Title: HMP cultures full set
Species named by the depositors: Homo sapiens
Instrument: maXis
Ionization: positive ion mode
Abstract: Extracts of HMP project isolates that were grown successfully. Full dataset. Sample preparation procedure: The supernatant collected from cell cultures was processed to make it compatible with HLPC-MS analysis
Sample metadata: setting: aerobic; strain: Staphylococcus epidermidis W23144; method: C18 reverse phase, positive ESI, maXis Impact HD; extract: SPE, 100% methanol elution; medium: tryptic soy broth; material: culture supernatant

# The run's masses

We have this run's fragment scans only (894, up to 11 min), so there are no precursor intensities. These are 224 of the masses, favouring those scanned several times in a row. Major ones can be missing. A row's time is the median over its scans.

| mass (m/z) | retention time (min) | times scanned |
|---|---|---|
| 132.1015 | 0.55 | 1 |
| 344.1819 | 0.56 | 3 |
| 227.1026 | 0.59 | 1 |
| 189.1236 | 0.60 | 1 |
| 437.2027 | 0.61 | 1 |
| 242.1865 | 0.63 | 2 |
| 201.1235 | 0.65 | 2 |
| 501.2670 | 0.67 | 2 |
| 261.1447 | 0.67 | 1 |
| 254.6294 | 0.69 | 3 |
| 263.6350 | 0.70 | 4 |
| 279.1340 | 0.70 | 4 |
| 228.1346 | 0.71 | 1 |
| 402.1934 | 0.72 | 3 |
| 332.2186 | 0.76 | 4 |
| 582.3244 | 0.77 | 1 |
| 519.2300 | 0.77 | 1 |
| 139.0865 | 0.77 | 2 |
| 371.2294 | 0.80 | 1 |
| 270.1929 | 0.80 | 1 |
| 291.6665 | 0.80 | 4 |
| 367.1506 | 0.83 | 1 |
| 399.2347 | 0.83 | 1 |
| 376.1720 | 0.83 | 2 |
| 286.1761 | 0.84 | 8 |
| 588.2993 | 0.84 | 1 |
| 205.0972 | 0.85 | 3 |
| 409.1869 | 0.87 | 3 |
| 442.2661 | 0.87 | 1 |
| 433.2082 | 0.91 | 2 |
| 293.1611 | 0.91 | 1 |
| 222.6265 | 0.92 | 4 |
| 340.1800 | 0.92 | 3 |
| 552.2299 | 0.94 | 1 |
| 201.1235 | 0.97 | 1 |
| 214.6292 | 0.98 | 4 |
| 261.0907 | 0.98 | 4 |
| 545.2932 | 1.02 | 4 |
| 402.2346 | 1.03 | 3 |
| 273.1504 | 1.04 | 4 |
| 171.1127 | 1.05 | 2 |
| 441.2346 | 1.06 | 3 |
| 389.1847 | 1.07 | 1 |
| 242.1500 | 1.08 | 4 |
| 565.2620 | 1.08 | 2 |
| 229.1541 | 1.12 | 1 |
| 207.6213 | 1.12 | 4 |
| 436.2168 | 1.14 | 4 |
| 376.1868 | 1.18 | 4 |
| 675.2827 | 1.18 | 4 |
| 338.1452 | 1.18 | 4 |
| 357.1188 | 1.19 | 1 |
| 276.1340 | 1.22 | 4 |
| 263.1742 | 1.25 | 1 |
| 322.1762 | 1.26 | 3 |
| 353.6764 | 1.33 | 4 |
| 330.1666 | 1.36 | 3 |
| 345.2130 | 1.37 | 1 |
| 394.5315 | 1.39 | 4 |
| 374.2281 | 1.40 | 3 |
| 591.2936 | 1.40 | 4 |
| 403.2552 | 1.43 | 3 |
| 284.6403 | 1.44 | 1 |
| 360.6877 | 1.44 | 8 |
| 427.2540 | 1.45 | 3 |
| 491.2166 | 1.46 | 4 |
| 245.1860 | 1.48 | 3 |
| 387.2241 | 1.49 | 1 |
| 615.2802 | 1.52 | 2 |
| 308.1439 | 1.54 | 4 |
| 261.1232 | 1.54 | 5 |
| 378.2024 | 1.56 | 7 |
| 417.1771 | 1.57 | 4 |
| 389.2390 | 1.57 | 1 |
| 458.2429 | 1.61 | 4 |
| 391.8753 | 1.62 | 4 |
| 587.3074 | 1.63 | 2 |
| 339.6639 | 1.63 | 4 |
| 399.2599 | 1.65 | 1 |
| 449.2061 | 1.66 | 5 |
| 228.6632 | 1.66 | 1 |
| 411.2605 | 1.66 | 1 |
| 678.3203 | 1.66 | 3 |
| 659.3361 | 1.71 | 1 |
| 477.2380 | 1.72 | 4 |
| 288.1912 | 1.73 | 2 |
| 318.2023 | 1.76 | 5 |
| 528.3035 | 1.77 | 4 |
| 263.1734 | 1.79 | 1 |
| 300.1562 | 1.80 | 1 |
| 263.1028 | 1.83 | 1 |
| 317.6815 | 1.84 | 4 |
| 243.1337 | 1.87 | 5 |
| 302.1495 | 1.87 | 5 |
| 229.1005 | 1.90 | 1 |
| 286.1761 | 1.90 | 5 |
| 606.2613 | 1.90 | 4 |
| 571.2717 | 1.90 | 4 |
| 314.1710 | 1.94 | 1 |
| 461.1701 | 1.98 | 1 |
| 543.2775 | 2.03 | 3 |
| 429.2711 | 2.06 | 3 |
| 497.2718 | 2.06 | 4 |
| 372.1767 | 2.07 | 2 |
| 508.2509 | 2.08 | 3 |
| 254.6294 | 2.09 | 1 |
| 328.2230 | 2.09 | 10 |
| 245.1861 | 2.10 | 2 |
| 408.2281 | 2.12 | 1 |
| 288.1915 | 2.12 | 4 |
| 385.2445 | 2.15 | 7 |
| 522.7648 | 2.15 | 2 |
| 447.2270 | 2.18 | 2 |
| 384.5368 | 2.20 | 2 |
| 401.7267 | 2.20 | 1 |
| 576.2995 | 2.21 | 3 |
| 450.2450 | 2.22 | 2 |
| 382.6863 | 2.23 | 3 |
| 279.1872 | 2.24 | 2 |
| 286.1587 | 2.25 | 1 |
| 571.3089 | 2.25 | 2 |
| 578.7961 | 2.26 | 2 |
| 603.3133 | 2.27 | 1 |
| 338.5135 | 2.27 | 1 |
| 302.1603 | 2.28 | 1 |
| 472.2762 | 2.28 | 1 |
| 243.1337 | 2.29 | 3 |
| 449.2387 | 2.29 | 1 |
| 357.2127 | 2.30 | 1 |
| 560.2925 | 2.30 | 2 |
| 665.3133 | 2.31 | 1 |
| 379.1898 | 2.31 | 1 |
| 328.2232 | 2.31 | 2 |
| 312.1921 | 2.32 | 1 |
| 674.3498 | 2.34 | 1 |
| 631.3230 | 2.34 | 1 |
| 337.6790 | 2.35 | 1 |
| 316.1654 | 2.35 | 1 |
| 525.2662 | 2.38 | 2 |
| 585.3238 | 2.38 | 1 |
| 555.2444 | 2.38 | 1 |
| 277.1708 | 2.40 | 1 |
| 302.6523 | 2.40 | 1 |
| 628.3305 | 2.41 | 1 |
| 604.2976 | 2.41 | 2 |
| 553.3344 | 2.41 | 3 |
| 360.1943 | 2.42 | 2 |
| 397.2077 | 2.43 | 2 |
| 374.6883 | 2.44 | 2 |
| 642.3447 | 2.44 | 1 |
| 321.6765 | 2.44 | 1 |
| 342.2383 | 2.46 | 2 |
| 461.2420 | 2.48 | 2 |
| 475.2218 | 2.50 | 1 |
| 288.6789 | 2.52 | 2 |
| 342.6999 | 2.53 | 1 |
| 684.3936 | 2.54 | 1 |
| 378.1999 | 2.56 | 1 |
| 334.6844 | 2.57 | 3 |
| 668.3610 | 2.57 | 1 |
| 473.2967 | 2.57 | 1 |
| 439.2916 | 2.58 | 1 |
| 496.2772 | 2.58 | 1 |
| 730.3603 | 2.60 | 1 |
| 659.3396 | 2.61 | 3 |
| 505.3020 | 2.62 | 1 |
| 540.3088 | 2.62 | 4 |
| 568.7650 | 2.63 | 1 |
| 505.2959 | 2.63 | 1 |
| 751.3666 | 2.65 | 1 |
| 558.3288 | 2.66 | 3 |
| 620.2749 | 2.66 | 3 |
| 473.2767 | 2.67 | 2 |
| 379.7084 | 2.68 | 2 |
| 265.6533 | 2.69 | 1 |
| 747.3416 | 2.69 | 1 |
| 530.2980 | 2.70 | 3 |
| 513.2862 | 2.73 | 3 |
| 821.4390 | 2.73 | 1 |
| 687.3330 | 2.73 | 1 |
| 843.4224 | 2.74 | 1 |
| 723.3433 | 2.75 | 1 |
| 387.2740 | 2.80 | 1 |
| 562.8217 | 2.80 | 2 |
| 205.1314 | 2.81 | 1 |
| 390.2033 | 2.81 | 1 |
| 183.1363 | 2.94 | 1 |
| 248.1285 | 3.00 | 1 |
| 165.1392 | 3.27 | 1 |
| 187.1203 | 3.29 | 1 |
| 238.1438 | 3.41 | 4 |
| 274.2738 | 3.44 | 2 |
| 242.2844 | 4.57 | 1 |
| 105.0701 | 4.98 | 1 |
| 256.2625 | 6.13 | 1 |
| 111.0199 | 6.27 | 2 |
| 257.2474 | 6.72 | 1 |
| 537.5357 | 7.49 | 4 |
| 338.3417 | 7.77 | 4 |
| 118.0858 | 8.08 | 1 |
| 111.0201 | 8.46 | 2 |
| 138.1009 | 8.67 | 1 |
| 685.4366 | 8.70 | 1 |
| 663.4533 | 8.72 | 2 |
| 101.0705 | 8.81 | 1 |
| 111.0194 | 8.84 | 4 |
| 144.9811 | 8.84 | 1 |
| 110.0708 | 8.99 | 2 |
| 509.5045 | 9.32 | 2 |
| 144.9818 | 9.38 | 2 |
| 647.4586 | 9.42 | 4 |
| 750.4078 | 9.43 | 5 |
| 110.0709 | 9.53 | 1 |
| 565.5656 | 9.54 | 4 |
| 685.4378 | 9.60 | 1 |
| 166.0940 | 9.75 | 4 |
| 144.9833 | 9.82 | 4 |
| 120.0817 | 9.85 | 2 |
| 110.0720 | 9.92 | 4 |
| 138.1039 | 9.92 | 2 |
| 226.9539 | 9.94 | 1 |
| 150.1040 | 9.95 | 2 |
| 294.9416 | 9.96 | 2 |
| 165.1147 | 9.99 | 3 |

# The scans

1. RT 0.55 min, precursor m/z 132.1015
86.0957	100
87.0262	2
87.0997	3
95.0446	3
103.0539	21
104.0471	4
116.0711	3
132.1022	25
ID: [M+H]+ of C6H13NO2; a weak lead is Leucine, CC(C)CC(N)C(=O)O or something close to it. (p = 0.58).
Peak formulas, by exact mass:
  86.0957 C5H12N+ loss of CH2O2
  132.1022 precursor

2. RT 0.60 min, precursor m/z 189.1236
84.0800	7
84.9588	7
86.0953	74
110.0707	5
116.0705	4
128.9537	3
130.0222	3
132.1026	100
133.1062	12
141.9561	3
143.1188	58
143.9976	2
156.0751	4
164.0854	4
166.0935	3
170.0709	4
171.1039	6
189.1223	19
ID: [M+H]+ of C8H16N2O3; a weak lead is Gly-Leu, CC(C)CC(NC(=O)CN)C(=O)O or something close to it. (p = 0.55). Likely class: Carboxylic acids and derivatives. A better scan would help confirm this.
Peak formulas, by exact mass:
  84.0800 C5H10N+ loss of C3H7NO3
  86.0953 C5H12N+ loss of C3H5NO3
  132.1026 C6H14NO2+ loss of C2H3NO
  189.1223 precursor

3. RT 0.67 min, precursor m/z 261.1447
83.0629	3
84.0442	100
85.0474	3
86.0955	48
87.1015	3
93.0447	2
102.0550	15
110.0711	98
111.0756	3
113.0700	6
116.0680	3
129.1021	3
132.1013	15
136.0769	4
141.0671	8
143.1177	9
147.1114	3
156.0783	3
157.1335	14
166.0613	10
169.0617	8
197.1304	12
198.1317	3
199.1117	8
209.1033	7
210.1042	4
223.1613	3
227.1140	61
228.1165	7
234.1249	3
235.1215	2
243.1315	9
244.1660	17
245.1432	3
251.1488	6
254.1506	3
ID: [M+H]+ of C11H20N2O5; a weak lead is Glu-Leu, CC(C)CC(NC(=O)C(N)CCC(=O)O)C(=O)O or something close to it. (p = 0.51).
Structure candidates for C11H20N2O5 [M+H]+, most likely first:
  Glu-Leu, CC(C)CC(NC(=O)C(N)CCC(=O)O)C(=O)O, p=27%
  not listed, p=73%
Peak formulas, by exact mass:
  84.0442 C4H6NO+ loss of C7H15NO4
  86.0955 C5H12N+ loss of C6H9NO5
  102.0550 C4H8NO2+ loss of C7H13NO3
  113.0700 C5H9N2O+ loss of C6H12O4
  132.1013 C6H14NO2+ loss of C5H7NO3
  143.1177 C7H15N2O+ loss of C4H6O4
  157.1335 C8H17N2O+ loss of C3H4O4
  166.0613 C9H10O3+•
  227.1140 C11H17NO4+•
  243.1315 C11H19N2O4+ loss of H2O

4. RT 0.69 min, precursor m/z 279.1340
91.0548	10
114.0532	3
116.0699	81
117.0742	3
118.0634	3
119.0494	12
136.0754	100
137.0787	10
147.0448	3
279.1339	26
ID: [M+H]+ of tyrosyl-proline (C14H18N2O4); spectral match. NC(Cc1ccc(O)cc1)C(=O)N1CCCC1C(=O)O.
Peak formulas, by exact mass:
  91.0548 C7H7+ benzyl/tropylium
  116.0699 C5H10NO2+ loss of C9H9NO2
  119.0494 C8H7O+ loss of C6H12N2O3
  136.0754 C8H10NO+ tyrosine immonium
  147.0448 C9H7O2+ loss of C5H12N2O2
  279.1339 precursor

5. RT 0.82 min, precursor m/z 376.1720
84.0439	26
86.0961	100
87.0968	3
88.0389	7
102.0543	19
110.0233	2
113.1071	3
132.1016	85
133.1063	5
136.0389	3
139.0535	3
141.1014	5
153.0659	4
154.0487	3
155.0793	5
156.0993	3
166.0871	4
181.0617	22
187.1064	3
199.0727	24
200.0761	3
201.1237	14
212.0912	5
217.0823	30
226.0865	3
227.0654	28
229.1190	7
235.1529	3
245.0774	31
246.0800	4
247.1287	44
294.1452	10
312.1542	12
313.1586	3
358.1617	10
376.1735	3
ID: [M+H]+ of C15H25N3O8; a weak lead is Glu-Asp-Ile, CCC(C)C(NC(=O)C(CC(=O)O)NC(=O)C(N)CCC(=O)O)C(=O)O or something close to it. (p = 0.52).
Structure candidates for C15H25N3O8 [M+H]+, most likely first:
  Glu-Asp-Ile, CCC(C)C(NC(=O)C(CC(=O)O)NC(=O)C(N)CCC(=O)O)C(=O)O, p=28%
  Glu-Asp-Leu, CC(C)CC(NC(=O)C(CC(=O)O)NC(=O)C(N)CCC(=O)O)C(=O)O, p=5%
  not listed, p=67%
Peak formulas, by exact mass:
  84.0439 C4H6NO+
  86.0961 C5H12N+
  88.0389 C3H6NO2+
  102.0543 C4H8NO2+
  132.1016 C6H14NO2+
  141.1014 C7H13N2O+
  181.0617 C11H7N3+•
  199.0727 C11H9N3O+•
  201.1237 C9H17N2O3+ loss of C6H9NO5
  212.0912 C10H14NO4+ loss of C5H12N2O4
  217.0823 C8H13N2O5+ loss of C7H13NO3
  227.0654 C9H11N2O5+ loss of C6H15NO3
  229.1190 C10H17N2O4+ loss of C5H9NO4
  245.0774 C9H13N2O6+ loss of C6H13NO2
  247.1287 C10H19N2O5+ loss of C5H7NO3
  294.1452 C14H20N3O4+
  312.1542 C14H22N3O5+ loss of CH2O2 + H2O
  358.1617 C15H24N3O7+ loss of H2O
  376.1735 precursor

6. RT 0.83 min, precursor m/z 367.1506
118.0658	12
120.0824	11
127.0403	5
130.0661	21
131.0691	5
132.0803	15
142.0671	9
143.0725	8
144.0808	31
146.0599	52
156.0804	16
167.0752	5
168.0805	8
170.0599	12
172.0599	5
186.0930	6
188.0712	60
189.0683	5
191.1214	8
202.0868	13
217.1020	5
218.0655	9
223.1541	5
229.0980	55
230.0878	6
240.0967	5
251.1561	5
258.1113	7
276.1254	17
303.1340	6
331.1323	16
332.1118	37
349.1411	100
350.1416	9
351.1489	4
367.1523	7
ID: [M+H]+ of C17H22N2O7; probably 1-beta-D-Glucopyranosyl-L-tryptophan, NC(Cc1cn(C2OC(CO)C(O)C(O)C2O)c2ccccc12)C(=O)O or a near isomer. (p = 0.83).
Peak formulas, by exact mass:
  118.0658 C8H8N+
  132.0803 C9H10N+
  144.0808 C10H10N+
  146.0599 C9H8NO+
  156.0804 C11H10N+
  168.0805 C12H10N+ loss of C5H13NO7
  170.0599 C11H8NO+ loss of C6H15NO6
  172.0599 C7H10NO4+ loss of C10H13NO3
  188.0712 C11H10NO2+ loss of C6H13NO5
  189.0683 C15H9+
  202.0868 C12H12NO2+ loss of C5H11NO5
  218.0655 C8H12NO6+ loss of C9H11NO
  229.0980 C13H13N2O2+ loss of C4H10O5
  258.1113 C15H16NO3+ loss of C2H7NO4
  303.1340 C16H19N2O4+ loss of CH2O2 + H2O
  332.1118 C17H18NO6+ loss of H2O + NH3
  349.1411 C17H21N2O6+ loss of H2O
  367.1523 precursor

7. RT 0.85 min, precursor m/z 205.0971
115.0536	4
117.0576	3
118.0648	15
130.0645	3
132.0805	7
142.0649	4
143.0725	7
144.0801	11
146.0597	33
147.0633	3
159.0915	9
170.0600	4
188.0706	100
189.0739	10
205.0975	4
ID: Tryptophan, C11H12N2O2, [M+H]+, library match (level 2). SMILES NC(Cc1c[nH]c2ccccc12)C(=O)O The isomer O=C(O)CNCc1c[nH]c2ccccc12 fits about as well.
Peak formulas, by exact mass:
  115.0536 C9H7+ loss of C2H6N2O2
  118.0648 C8H8N+ loss of C3H5NO2
  130.0645 C9H8N+ loss of C2H5NO2
  132.0805 C9H10N+ loss of C2H3NO2
  142.0649 C10H8N+ loss of CH5NO2
  144.0801 C10H10N+ loss of CH3NO2
  146.0597 C9H8NO+ loss of C2H5NO
  159.0915 C10H11N2+ loss of CH2O2
  170.0600 C11H8NO+ loss of H2O + NH3
  188.0706 C11H10NO2+ loss of NH3
  205.0975 precursor

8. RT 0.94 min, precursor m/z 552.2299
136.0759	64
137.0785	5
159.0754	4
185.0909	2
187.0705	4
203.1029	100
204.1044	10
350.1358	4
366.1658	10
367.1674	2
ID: [M+H]+ of C24H33N5O10; a weak lead is CC(NC(=O)C(N)CC(=O)O)C(=O)NC(Cc1ccc(O)cc1)C(=O)N1CCCC1C(=O)NC(CO)C(=O)O or something close to it. (p = 0.55). Likely class: Polypeptides.
Peak formulas, by exact mass:
  136.0759 C8H10NO+
  159.0754 C6H11N2O3+
  203.1029 C8H15N2O4+
  366.1658 C17H24N3O6+ loss of C7H10N2O4

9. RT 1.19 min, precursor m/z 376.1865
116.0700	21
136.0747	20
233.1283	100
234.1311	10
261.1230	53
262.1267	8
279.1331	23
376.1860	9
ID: [M+H]+ of C19H25N3O5; probably Pro-Tyr-Pro, O=C(NC(Cc1ccc(O)cc1)C(=O)N1CCCC1C(=O)O)C1CCCN1 or a near isomer. (p = 0.74).
Peak formulas, by exact mass:
  116.0700 C5H10NO2+
  136.0747 C8H10NO+
  233.1283 C13H17N2O2+ loss of C6H9NO3
  261.1230 C14H17N2O3+ loss of C5H9NO2
  279.1331 C14H19N2O4+ loss of C5H7NO
  376.1860 precursor

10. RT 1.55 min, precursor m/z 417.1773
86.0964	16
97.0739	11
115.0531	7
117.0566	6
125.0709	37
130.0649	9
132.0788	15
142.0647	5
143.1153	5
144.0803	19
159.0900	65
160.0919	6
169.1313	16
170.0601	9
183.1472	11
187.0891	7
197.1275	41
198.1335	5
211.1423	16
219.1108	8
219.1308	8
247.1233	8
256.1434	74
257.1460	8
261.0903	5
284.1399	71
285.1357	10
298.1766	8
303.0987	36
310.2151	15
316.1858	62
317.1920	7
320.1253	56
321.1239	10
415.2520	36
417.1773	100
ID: [M+H]+ of C20H24N4O6; probably O=C(O)CC(NC(=O)C(Cc1c[nH]c2ccccc12)NC(=O)C1CCCN1)C(=O)O or a near isomer. (p = 0.78).
Peak formulas, by exact mass:
  86.0964 C5H12N+
  115.0531 C9H7+
  125.0709 C6H9N2O+
  130.0649 C9H8N+
  142.0647 C10H8N+
  144.0803 C10H10N+
  159.0900 C10H11N2+
  170.0601 C11H8NO+
  183.1472 C10H19N2O+
  197.1275 C10H17N2O2+
  211.1423 C11H19N2O2+
  219.1108 C12H15N2O2+ loss of C8H10N2O4
  247.1233 C17H15N2+ loss of C3H10N2O6
  256.1434 C15H18N3O+ loss of C5H7NO5
  261.0903 C18H13O2+
  321.1239 C19H17N2O3+
  417.1773 precursor

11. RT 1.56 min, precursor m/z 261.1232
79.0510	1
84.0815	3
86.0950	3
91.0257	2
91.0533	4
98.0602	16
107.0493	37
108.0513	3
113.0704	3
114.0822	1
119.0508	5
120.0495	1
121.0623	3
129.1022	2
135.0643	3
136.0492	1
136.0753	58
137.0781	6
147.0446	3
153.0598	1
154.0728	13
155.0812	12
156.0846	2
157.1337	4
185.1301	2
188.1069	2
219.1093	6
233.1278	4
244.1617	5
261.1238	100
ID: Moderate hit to cyclo(tyrosyl-prolyl), C1CCC2C(O)=NC(Cc3ccc(O)cc3)C(=O)N12; C14H16N2O3 as [M+H]+. The formula is firmer than the structure.
Peak formulas, by exact mass:
  91.0533 C7H7+ loss of C7H10N2O3
  98.0602 C5H8NO+ loss of C9H9NO2
  107.0493 C7H7O+ loss of C7H10N2O2
  113.0704 C5H9N2O+ loss of C9H8O2
  136.0753 C8H10NO+ loss of C6H7NO2
  147.0446 C9H7O2+ loss of C5H10N2O
  154.0728 C7H10N2O2+•
  155.0812 C7H11N2O2+ loss of C7H6O
  188.1069 C12H14NO+ loss of C2H3NO2
  233.1278 C13H17N2O2+ loss of CO
  261.1238 precursor

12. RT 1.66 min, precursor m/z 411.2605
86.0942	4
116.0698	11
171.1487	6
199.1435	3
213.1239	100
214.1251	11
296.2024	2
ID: [M+H]+ of C20H34N4O5; probably CC(C)C(N)C(=O)NC(C(=O)N1CCCC1C(=O)N1CCCC1C(=O)O)C(C)C or a near isomer. (p = 0.76).
Peak formulas, by exact mass:
  116.0698 C5H10NO2+
  171.1487 C9H19N2O+
  213.1239 C10H17N2O3+ loss of C10H18N2O2

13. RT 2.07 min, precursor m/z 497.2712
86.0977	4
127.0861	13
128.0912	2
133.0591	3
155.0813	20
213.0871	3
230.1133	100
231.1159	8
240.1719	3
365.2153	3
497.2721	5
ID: [M+H]+ of C22H36N6O7; a weak lead is CCC(C)C(NC(=O)C1CCCN1C(=O)CN)C(=O)N1CCCC1C(=O)NC(CC(N)=O)C(=O)O or something close to it. (p = 0.52).
Peak formulas, by exact mass:
  127.0861 C6H11N2O+
  155.0813 C7H11N2O2+
  230.1133 C9H16N3O4+
  497.2721 precursor

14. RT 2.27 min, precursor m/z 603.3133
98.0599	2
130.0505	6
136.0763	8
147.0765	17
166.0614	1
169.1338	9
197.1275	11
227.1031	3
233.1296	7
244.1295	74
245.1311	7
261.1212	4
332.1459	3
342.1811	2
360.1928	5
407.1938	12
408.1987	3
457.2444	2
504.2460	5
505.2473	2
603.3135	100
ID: [M+H]+ of C29H42N6O8; probably CC(C)C(N)C(=O)N1CCCC1C(=O)NC(Cc1ccc(O)cc1)C(=O)N1CCCC1C(=O)NC(CCC(N)=O)C(=O)O or a near isomer. (p = 0.77).
Peak formulas, by exact mass:
  130.0505 C5H8NO3+
  136.0763 C8H10NO+
  147.0765 C5H11N2O3+
  169.1338 C9H17N2O+
  197.1275 C10H17N2O2+
  233.1296 C13H17N2O2+
  244.1295 C10H18N3O4+
  504.2460 C24H34N5O7+ loss of C5H9NO
  603.3135 precursor

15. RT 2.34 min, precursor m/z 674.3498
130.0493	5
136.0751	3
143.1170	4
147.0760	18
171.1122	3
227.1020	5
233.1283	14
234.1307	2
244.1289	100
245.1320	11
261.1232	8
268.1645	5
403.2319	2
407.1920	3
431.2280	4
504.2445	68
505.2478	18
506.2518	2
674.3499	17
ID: [M+H]+ of C32H47N7O9; a weak lead is CC(N)C(=O)NC(C(=O)N1CCCC1C(=O)NC(Cc1ccc(O)cc1)C(=O)N1CCCC1C(=O)NC(CCC(N)=O)C(=O)O)C(C)C or something close to it. (p = 0.51).
Peak formulas, by exact mass:
  130.0493 C5H8NO3+
  143.1170 C7H15N2O+
  147.0760 C5H11N2O3+
  233.1283 C13H17N2O2+
  261.1232 C14H17N2O3+
  268.1645 C13H22N3O3+
  674.3499 precursor

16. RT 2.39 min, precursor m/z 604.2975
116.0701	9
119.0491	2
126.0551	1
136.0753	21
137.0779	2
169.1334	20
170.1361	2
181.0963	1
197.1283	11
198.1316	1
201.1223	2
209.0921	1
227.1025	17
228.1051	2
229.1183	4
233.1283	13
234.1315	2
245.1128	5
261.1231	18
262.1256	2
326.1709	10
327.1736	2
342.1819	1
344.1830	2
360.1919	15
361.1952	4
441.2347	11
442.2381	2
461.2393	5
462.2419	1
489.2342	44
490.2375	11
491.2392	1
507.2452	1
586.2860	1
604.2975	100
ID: [M+H]+ of C29H41N5O9; probably beta-casochemotide-1, CC(C)C(NC(=O)C1CCCN1C(=O)C(N)Cc1ccc(O)cc1)C(=O)NC(CCC(=O)O)C(=O)N1CCCC1C(=O)O or a near isomer. (p = 0.78).
Peak formulas, by exact mass:
  116.0701 C5H10NO2+
  136.0753 C8H10NO+
  169.1334 C9H17N2O+
  197.1283 C10H17N2O2+
  227.1025 C10H15N2O4+
  229.1183 C10H17N2O4+
  233.1283 C13H17N2O2+
  245.1128 C10H17N2O5+
  261.1231 C14H17N2O3+
  326.1709 C15H24N3O5+
  360.1919 C19H26N3O4+
  489.2342 C24H33N4O7+ loss of C5H9NO2
  604.2975 precursor

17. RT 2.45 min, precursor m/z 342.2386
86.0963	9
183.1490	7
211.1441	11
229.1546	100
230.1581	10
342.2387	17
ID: Neutral formula C17H31N3O4 ([M+H]+); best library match diprotin A, SMILES O=C(C(N)C(C)CC)N1CCCC1C(=O)NC(C(=O)O)C(C)CC. Isomers are not excluded.
Peak formulas, by exact mass:
  86.0963 C5H12N+
  183.1490 C10H19N2O+ loss of C7H13NO3
  211.1441 C11H19N2O2+ loss of C6H13NO2
  229.1546 C11H21N2O3+ loss of C6H11NO
  342.2387 precursor

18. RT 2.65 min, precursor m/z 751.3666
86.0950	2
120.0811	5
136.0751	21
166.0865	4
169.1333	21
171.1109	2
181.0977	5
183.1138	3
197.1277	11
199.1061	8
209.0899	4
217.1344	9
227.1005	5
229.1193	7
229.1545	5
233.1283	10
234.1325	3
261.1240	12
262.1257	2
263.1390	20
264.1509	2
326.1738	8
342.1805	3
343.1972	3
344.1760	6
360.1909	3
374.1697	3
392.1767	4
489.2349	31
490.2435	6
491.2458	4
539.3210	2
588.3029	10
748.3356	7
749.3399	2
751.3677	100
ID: [M+H]+ of C38H50N6O10; probably CC(C)C(NC(=O)C1CCCN1C(=O)C(N)Cc1ccc(O)cc1)C(=O)NC(CCC(=O)O)C(=O)N1CCCC1C(=O)NC(Cc1ccccc1)C(=O)O or a near isomer. (p = 0.76).
Peak formulas, by exact mass:
  86.0950 C5H12N+
  120.0811 C8H10N+
  136.0751 C8H10NO+
  166.0865 C9H12NO2+
  169.1333 C9H17N2O+
  181.0977 C9H13N2O2+
  197.1277 C10H17N2O2+
  199.1061 C9H15N2O3+
  217.1344 C13H17N2O+
  229.1545 C11H21N2O3+
  233.1283 C13H17N2O2+
  261.1240 C14H17N2O3+
  263.1390 C14H19N2O3+
  326.1738 C20H24NO3+
  342.1805 C19H24N3O3+
  360.1909 C19H26N3O4+
  374.1697 C19H24N3O5+
  751.3677 precursor

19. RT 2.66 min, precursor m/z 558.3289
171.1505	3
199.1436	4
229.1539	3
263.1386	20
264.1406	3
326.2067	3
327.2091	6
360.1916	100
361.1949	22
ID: [M+H]+ of C29H43N5O6; probably CC(C)C(N)C(=O)NC(C(=O)N1CCCC1C(=O)N1CCCC1C(=O)NC(Cc1ccccc1)C(=O)O)C(C)C or a near isomer. (p = 0.77). Likely class: Polypeptides.
Peak formulas, by exact mass:
  263.1386 C14H19N2O3+
  360.1916 C19H26N3O4+ loss of C10H18N2O2

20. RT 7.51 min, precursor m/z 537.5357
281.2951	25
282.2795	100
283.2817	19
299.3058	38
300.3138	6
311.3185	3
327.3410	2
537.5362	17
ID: [M+H]+ of C34H68N2O2; a weak lead is N-[2-(hexadecanoylamino)ethyl]hexadecanamide, CCCCCCCCCCCCCCCC(=O)NCCNC(=O)CCCCCCCCCCCCCCC or something close to it. (p = 0.68).
Peak formulas, by exact mass:
  281.2951 C18H37N2+
  282.2795 C18H36NO+
  299.3058 C18H39N2O+
  537.5362 precursor

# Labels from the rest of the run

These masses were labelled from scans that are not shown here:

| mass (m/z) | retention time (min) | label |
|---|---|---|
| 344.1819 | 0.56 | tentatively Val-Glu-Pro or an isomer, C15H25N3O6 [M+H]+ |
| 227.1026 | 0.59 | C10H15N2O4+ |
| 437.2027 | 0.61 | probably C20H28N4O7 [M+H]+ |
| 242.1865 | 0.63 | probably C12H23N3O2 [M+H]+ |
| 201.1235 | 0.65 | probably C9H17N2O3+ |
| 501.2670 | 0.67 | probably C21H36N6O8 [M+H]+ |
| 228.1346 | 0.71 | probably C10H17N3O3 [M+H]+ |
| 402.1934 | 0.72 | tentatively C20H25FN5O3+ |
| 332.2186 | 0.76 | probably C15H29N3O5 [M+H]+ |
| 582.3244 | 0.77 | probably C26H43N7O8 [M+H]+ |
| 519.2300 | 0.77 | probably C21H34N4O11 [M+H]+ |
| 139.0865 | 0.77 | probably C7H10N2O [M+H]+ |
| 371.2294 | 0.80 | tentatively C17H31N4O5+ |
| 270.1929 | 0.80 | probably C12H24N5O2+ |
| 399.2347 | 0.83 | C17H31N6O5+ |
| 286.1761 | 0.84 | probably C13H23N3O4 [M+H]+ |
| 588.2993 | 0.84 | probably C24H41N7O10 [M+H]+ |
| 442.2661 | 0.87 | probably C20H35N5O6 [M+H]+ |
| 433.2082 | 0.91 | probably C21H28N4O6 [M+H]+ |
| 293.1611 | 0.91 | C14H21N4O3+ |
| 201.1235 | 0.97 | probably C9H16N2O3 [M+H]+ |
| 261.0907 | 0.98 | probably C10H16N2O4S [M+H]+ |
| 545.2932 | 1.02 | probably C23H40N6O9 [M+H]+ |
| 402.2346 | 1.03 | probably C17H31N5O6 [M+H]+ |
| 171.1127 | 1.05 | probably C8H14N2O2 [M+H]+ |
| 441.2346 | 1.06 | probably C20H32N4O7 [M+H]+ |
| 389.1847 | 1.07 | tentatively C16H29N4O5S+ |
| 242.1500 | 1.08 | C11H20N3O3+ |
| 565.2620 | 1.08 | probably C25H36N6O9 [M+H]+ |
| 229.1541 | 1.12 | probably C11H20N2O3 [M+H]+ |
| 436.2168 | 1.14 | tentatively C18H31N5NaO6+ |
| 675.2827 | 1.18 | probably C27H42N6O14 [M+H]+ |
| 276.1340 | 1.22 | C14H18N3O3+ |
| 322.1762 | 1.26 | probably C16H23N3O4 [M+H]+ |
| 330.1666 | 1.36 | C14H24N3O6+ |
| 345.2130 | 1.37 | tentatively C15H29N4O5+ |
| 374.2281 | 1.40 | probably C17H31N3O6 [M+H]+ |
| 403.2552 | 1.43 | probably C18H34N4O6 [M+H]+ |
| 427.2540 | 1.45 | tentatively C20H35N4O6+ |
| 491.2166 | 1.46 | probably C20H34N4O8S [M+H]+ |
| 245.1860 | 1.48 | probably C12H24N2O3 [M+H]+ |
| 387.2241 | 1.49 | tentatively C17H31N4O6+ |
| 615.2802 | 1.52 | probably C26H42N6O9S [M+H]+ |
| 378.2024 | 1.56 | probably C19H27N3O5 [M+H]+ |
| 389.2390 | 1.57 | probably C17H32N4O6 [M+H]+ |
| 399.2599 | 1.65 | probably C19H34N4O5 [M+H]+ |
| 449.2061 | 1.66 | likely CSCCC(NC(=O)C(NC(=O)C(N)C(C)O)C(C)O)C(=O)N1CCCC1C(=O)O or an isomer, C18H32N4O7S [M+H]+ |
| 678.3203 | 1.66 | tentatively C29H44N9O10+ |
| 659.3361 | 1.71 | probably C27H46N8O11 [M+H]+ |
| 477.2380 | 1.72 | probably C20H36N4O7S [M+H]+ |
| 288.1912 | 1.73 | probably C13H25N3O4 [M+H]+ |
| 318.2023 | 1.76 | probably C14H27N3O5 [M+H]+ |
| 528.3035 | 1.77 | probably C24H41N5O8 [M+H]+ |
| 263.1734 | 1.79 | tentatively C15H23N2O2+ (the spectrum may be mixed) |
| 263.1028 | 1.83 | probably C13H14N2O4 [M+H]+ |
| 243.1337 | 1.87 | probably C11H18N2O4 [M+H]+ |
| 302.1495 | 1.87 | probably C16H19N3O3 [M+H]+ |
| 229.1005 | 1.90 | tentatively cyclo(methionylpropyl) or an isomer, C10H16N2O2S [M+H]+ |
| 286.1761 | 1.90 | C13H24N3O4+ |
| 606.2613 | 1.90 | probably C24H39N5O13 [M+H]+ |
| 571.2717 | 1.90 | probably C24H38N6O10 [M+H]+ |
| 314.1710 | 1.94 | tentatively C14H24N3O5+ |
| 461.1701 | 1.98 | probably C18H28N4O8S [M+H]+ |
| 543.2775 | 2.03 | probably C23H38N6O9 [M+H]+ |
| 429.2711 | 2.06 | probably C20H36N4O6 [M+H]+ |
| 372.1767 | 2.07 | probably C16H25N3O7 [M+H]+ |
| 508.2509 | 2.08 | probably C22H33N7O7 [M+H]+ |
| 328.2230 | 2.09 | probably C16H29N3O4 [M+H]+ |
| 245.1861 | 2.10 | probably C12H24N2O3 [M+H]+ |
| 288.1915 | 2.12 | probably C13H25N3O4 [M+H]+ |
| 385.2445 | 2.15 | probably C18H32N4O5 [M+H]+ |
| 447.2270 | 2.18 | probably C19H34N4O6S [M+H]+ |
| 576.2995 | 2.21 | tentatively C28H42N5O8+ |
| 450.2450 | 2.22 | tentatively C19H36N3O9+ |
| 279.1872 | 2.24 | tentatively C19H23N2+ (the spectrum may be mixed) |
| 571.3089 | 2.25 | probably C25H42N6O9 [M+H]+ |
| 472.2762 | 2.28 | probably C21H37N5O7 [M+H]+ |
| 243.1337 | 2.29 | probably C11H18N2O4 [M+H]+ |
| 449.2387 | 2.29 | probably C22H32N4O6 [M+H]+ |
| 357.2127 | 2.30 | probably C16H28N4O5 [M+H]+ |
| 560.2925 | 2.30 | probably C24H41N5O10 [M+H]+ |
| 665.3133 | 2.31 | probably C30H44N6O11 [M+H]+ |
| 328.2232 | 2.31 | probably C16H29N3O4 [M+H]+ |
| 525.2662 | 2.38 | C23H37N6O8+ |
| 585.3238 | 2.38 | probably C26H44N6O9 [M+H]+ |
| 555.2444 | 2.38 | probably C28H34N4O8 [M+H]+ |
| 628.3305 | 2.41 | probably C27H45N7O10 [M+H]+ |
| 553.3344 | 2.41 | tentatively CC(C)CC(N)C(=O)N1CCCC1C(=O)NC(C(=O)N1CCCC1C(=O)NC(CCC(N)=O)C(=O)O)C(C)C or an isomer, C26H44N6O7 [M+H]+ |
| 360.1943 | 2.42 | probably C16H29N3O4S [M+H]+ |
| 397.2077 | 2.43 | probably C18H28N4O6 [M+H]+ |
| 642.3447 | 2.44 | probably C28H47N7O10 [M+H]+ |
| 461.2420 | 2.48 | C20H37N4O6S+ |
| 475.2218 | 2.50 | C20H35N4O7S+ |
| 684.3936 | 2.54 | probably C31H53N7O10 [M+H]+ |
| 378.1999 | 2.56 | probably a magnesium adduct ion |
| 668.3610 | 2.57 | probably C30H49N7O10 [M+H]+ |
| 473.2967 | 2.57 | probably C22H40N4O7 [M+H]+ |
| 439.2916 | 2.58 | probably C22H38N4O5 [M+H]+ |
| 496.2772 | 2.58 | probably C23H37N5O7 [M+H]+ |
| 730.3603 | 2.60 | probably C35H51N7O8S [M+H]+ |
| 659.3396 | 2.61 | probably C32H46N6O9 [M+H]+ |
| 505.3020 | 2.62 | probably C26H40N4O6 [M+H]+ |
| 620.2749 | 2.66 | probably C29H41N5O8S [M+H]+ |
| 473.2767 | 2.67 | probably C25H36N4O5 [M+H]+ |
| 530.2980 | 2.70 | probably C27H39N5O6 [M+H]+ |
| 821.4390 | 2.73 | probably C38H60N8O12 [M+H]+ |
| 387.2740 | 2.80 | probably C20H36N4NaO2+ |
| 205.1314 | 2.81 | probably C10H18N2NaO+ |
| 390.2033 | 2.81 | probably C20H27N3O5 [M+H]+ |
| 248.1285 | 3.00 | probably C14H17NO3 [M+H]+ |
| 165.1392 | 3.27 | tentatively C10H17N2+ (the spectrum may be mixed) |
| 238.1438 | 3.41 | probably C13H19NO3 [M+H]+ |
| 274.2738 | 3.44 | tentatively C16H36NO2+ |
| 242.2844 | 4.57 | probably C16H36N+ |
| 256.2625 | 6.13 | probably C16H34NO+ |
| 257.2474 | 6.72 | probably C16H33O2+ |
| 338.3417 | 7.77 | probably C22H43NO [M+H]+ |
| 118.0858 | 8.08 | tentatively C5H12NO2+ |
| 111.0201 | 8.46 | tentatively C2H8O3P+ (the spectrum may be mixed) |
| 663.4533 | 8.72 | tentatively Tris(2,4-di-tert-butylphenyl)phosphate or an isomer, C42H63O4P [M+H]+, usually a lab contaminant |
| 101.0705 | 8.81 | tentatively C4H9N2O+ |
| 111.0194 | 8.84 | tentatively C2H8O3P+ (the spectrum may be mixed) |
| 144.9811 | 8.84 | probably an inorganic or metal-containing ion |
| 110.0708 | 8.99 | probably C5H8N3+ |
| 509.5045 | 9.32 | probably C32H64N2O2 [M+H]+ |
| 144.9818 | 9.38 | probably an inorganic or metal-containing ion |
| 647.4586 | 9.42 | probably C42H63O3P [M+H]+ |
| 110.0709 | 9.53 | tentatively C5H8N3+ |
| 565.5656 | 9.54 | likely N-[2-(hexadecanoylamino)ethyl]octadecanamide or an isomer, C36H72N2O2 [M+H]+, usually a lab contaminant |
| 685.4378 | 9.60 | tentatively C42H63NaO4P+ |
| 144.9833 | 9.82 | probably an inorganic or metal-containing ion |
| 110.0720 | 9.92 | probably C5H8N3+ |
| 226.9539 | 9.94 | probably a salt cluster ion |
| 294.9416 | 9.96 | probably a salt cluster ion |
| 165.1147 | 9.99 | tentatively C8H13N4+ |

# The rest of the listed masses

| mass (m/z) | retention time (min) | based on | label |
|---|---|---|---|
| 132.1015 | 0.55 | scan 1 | tentatively Leucine or an isomer, C6H13NO2 [M+H]+ |
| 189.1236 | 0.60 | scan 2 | tentatively Gly-Leu or an isomer, C8H16N2O3 [M+H]+ |
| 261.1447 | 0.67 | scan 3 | tentatively Glu-Leu or an isomer, C11H20N2O5 [M+H]+ |
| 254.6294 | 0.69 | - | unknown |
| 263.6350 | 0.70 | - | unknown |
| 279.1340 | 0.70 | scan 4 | putatively tyrosyl-proline, C14H18N2O4 [M+H]+ |
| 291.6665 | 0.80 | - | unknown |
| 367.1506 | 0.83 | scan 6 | likely 1-beta-D-Glucopyranosyl-L-tryptophan or an isomer, C17H22N2O7 [M+H]+ |
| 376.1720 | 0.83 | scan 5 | tentatively Glu-Asp-Ile or an isomer, C15H25N3O8 [M+H]+ |
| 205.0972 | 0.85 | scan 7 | putatively Tryptophan or an isomer, C11H12N2O2 [M+H]+ |
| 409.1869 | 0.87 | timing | probably [2M+H]+ of the molecule that gives 205.0972 (putatively Tryptophan or an isomer) |
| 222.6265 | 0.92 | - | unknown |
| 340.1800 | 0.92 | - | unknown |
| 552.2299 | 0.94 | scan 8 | tentatively CC(NC(=O)C(N)CC(=O)O)C(=O)NC(Cc1ccc(O)cc1)C(=O)N1CCCC1C(=O)NC(CO)C(=O)O or an isomer, C24H33N5O10 [M+H]+ |
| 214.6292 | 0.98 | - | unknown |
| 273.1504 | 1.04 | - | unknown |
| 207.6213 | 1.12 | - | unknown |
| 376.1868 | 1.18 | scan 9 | likely Pro-Tyr-Pro or an isomer, C19H25N3O5 [M+H]+ |
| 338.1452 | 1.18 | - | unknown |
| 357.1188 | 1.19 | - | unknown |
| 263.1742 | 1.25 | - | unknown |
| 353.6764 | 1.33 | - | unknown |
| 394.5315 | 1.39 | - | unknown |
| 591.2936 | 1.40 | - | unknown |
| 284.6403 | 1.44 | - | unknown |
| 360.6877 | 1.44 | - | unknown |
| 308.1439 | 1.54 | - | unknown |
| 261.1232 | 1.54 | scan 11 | tentatively cyclo(tyrosyl-prolyl) or an isomer, C14H16N2O3 [M+H]+ |
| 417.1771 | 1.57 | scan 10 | likely O=C(O)CC(NC(=O)C(Cc1c[nH]c2ccccc12)NC(=O)C1CCCN1)C(=O)O or an isomer, C20H24N4O6 [M+H]+ |
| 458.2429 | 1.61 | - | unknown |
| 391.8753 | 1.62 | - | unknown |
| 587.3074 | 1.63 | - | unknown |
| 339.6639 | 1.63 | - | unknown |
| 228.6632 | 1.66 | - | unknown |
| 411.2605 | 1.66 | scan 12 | likely CC(C)C(N)C(=O)NC(C(=O)N1CCCC1C(=O)N1CCCC1C(=O)O)C(C)C or an isomer, C20H34N4O5 [M+H]+ |
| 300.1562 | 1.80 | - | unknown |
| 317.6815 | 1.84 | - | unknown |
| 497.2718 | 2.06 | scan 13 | tentatively CCC(C)C(NC(=O)C1CCCN1C(=O)CN)C(=O)N1CCCC1C(=O)NC(CC(N)=O)C(=O)O or an isomer, C22H36N6O7 [M+H]+ |
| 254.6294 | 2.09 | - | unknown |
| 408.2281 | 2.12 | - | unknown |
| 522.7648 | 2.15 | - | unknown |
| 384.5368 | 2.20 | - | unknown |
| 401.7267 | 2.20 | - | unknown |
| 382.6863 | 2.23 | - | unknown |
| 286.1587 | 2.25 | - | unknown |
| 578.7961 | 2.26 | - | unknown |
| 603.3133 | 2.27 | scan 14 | likely CC(C)C(N)C(=O)N1CCCC1C(=O)NC(Cc1ccc(O)cc1)C(=O)N1CCCC1C(=O)NC(CCC(N)=O)C(=O)O or an isomer, C29H42N6O8 [M+H]+ |
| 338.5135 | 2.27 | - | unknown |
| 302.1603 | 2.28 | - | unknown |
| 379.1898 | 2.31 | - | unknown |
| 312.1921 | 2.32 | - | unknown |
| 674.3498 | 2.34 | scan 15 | tentatively CC(N)C(=O)NC(C(=O)N1CCCC1C(=O)NC(Cc1ccc(O)cc1)C(=O)N1CCCC1C(=O)NC(CCC(N)=O)C(=O)O)C(C)C or an isomer, C32H47N7O9 [M+H]+ |
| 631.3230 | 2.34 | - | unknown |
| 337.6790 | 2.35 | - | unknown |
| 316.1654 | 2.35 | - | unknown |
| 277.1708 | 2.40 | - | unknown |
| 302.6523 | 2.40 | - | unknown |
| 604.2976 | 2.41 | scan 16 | likely beta-casochemotide-1 or an isomer, C29H41N5O9 [M+H]+ |
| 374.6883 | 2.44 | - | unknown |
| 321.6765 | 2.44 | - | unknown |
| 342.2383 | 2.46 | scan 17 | putatively diprotin A or an isomer, C17H31N3O4 [M+H]+ |
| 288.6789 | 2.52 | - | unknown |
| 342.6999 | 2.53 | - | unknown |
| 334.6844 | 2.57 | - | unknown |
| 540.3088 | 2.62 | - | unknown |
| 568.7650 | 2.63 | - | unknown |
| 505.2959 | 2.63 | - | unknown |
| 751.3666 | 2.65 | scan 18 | likely CC(C)C(NC(=O)C1CCCN1C(=O)C(N)Cc1ccc(O)cc1)C(=O)NC(CCC(=O)O)C(=O)N1CCCC1C(=O)NC(Cc1ccccc1)C(=O)O or an isomer, C38H50N6O10 [M+H]+ |
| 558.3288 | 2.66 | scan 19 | likely CC(C)C(N)C(=O)NC(C(=O)N1CCCC1C(=O)N1CCCC1C(=O)NC(Cc1ccccc1)C(=O)O)C(C)C or an isomer, C29H43N5O6 [M+H]+ |
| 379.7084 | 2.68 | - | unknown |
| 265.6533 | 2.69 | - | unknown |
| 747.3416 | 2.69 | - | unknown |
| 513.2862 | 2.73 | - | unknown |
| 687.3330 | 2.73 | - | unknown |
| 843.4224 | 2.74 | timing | probably [M+Na]+ of the molecule that gives 821.4390 (C38H60N8O12) |
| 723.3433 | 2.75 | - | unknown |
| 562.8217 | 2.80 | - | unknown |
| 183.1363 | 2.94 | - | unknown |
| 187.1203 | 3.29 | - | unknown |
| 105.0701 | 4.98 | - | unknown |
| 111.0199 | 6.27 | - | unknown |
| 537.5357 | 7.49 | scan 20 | tentatively N-[2-(hexadecanoylamino)ethyl]hexadecanamide or an isomer, C34H68N2O2 [M+H]+, usually a lab contaminant |
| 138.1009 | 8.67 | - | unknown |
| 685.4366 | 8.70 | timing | probably [M+Na]+ of the molecule that gives 663.4533 (tentatively Tris(2,4-di-tert-butylphenyl)phosphate or an isomer), usually a lab contaminant |
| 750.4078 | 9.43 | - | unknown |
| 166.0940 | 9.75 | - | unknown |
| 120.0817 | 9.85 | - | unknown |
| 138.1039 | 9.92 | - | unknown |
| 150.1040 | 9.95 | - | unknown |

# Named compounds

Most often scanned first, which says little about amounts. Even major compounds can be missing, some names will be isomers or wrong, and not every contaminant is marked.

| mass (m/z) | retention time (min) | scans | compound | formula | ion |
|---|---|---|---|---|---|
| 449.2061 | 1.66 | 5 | likely CSCCC(NC(=O)C(NC(=O)C(N)C(C)O)C(C)O)C(=O)N1CCCC1C(=O)O or an isomer | C18H32N4O7S | [M+H]+ |
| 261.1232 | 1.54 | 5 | tentatively cyclo(tyrosyl-prolyl) or an isomer | C14H16N2O3 | [M+H]+ |
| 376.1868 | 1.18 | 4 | likely Pro-Tyr-Pro or an isomer | C19H25N3O5 | [M+H]+ |
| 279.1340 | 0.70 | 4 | putatively tyrosyl-proline | C14H18N2O4 | [M+H]+ |
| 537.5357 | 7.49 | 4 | tentatively N-[2-(hexadecanoylamino)ethyl]hexadecanamide or an isomer, usually a lab contaminant | C34H68N2O2 | [M+H]+ |
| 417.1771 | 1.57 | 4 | likely O=C(O)CC(NC(=O)C(Cc1c[nH]c2ccccc12)NC(=O)C1CCCN1)C(=O)O or an isomer | C20H24N4O6 | [M+H]+ |
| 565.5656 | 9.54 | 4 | likely N-[2-(hexadecanoylamino)ethyl]octadecanamide or an isomer, usually a lab contaminant | C36H72N2O2 | [M+H]+ |
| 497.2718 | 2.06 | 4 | tentatively CCC(C)C(NC(=O)C1CCCN1C(=O)CN)C(=O)N1CCCC1C(=O)NC(CC(N)=O)C(=O)O or an isomer | C22H36N6O7 | [M+H]+ |
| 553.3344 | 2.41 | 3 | tentatively CC(C)CC(N)C(=O)N1CCCC1C(=O)NC(C(=O)N1CCCC1C(=O)NC(CCC(N)=O)C(=O)O)C(C)C or an isomer | C26H44N6O7 | [M+H]+ |
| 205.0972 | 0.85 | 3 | putatively Tryptophan or an isomer | C11H12N2O2 | [M+H]+ |
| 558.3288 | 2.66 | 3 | likely CC(C)C(N)C(=O)NC(C(=O)N1CCCC1C(=O)N1CCCC1C(=O)NC(Cc1ccccc1)C(=O)O)C(C)C or an isomer | C29H43N5O6 | [M+H]+ |
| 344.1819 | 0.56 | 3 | tentatively Val-Glu-Pro or an isomer | C15H25N3O6 | [M+H]+ |
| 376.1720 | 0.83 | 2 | tentatively Glu-Asp-Ile or an isomer | C15H25N3O8 | [M+H]+ |
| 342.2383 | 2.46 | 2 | putatively diprotin A or an isomer | C17H31N3O4 | [M+H]+ |
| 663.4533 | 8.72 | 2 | tentatively Tris(2,4-di-tert-butylphenyl)phosphate or an isomer, usually a lab contaminant | C42H63O4P | [M+H]+ |
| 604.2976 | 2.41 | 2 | likely beta-casochemotide-1 or an isomer | C29H41N5O9 | [M+H]+ |
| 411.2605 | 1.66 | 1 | likely CC(C)C(N)C(=O)NC(C(=O)N1CCCC1C(=O)N1CCCC1C(=O)O)C(C)C or an isomer | C20H34N4O5 | [M+H]+ |
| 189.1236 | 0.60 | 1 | tentatively Gly-Leu or an isomer | C8H16N2O3 | [M+H]+ |
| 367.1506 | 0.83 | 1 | likely 1-beta-D-Glucopyranosyl-L-tryptophan or an isomer | C17H22N2O7 | [M+H]+ |
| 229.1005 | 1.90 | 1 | tentatively cyclo(methionylpropyl) or an isomer | C10H16N2O2S | [M+H]+ |
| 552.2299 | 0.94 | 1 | tentatively CC(NC(=O)C(N)CC(=O)O)C(=O)NC(Cc1ccc(O)cc1)C(=O)N1CCCC1C(=O)NC(CO)C(=O)O or an isomer | C24H33N5O10 | [M+H]+ |
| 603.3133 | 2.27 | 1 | likely CC(C)C(N)C(=O)N1CCCC1C(=O)NC(Cc1ccc(O)cc1)C(=O)N1CCCC1C(=O)NC(CCC(N)=O)C(=O)O or an isomer | C29H42N6O8 | [M+H]+ |
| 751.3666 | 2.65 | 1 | likely CC(C)C(NC(=O)C1CCCN1C(=O)C(N)Cc1ccc(O)cc1)C(=O)NC(CCC(=O)O)C(=O)N1CCCC1C(=O)NC(Cc1ccccc1)C(=O)O or an isomer | C38H50N6O10 | [M+H]+ |
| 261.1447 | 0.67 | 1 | tentatively Glu-Leu or an isomer | C11H20N2O5 | [M+H]+ |
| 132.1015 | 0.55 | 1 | tentatively Leucine or an isomer | C6H13NO2 | [M+H]+ |
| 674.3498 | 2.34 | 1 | tentatively CC(N)C(=O)NC(C(=O)N1CCCC1C(=O)NC(Cc1ccc(O)cc1)C(=O)N1CCCC1C(=O)NC(CCC(N)=O)C(=O)O)C(C)C or an isomer | C32H47N7O9 | [M+H]+ |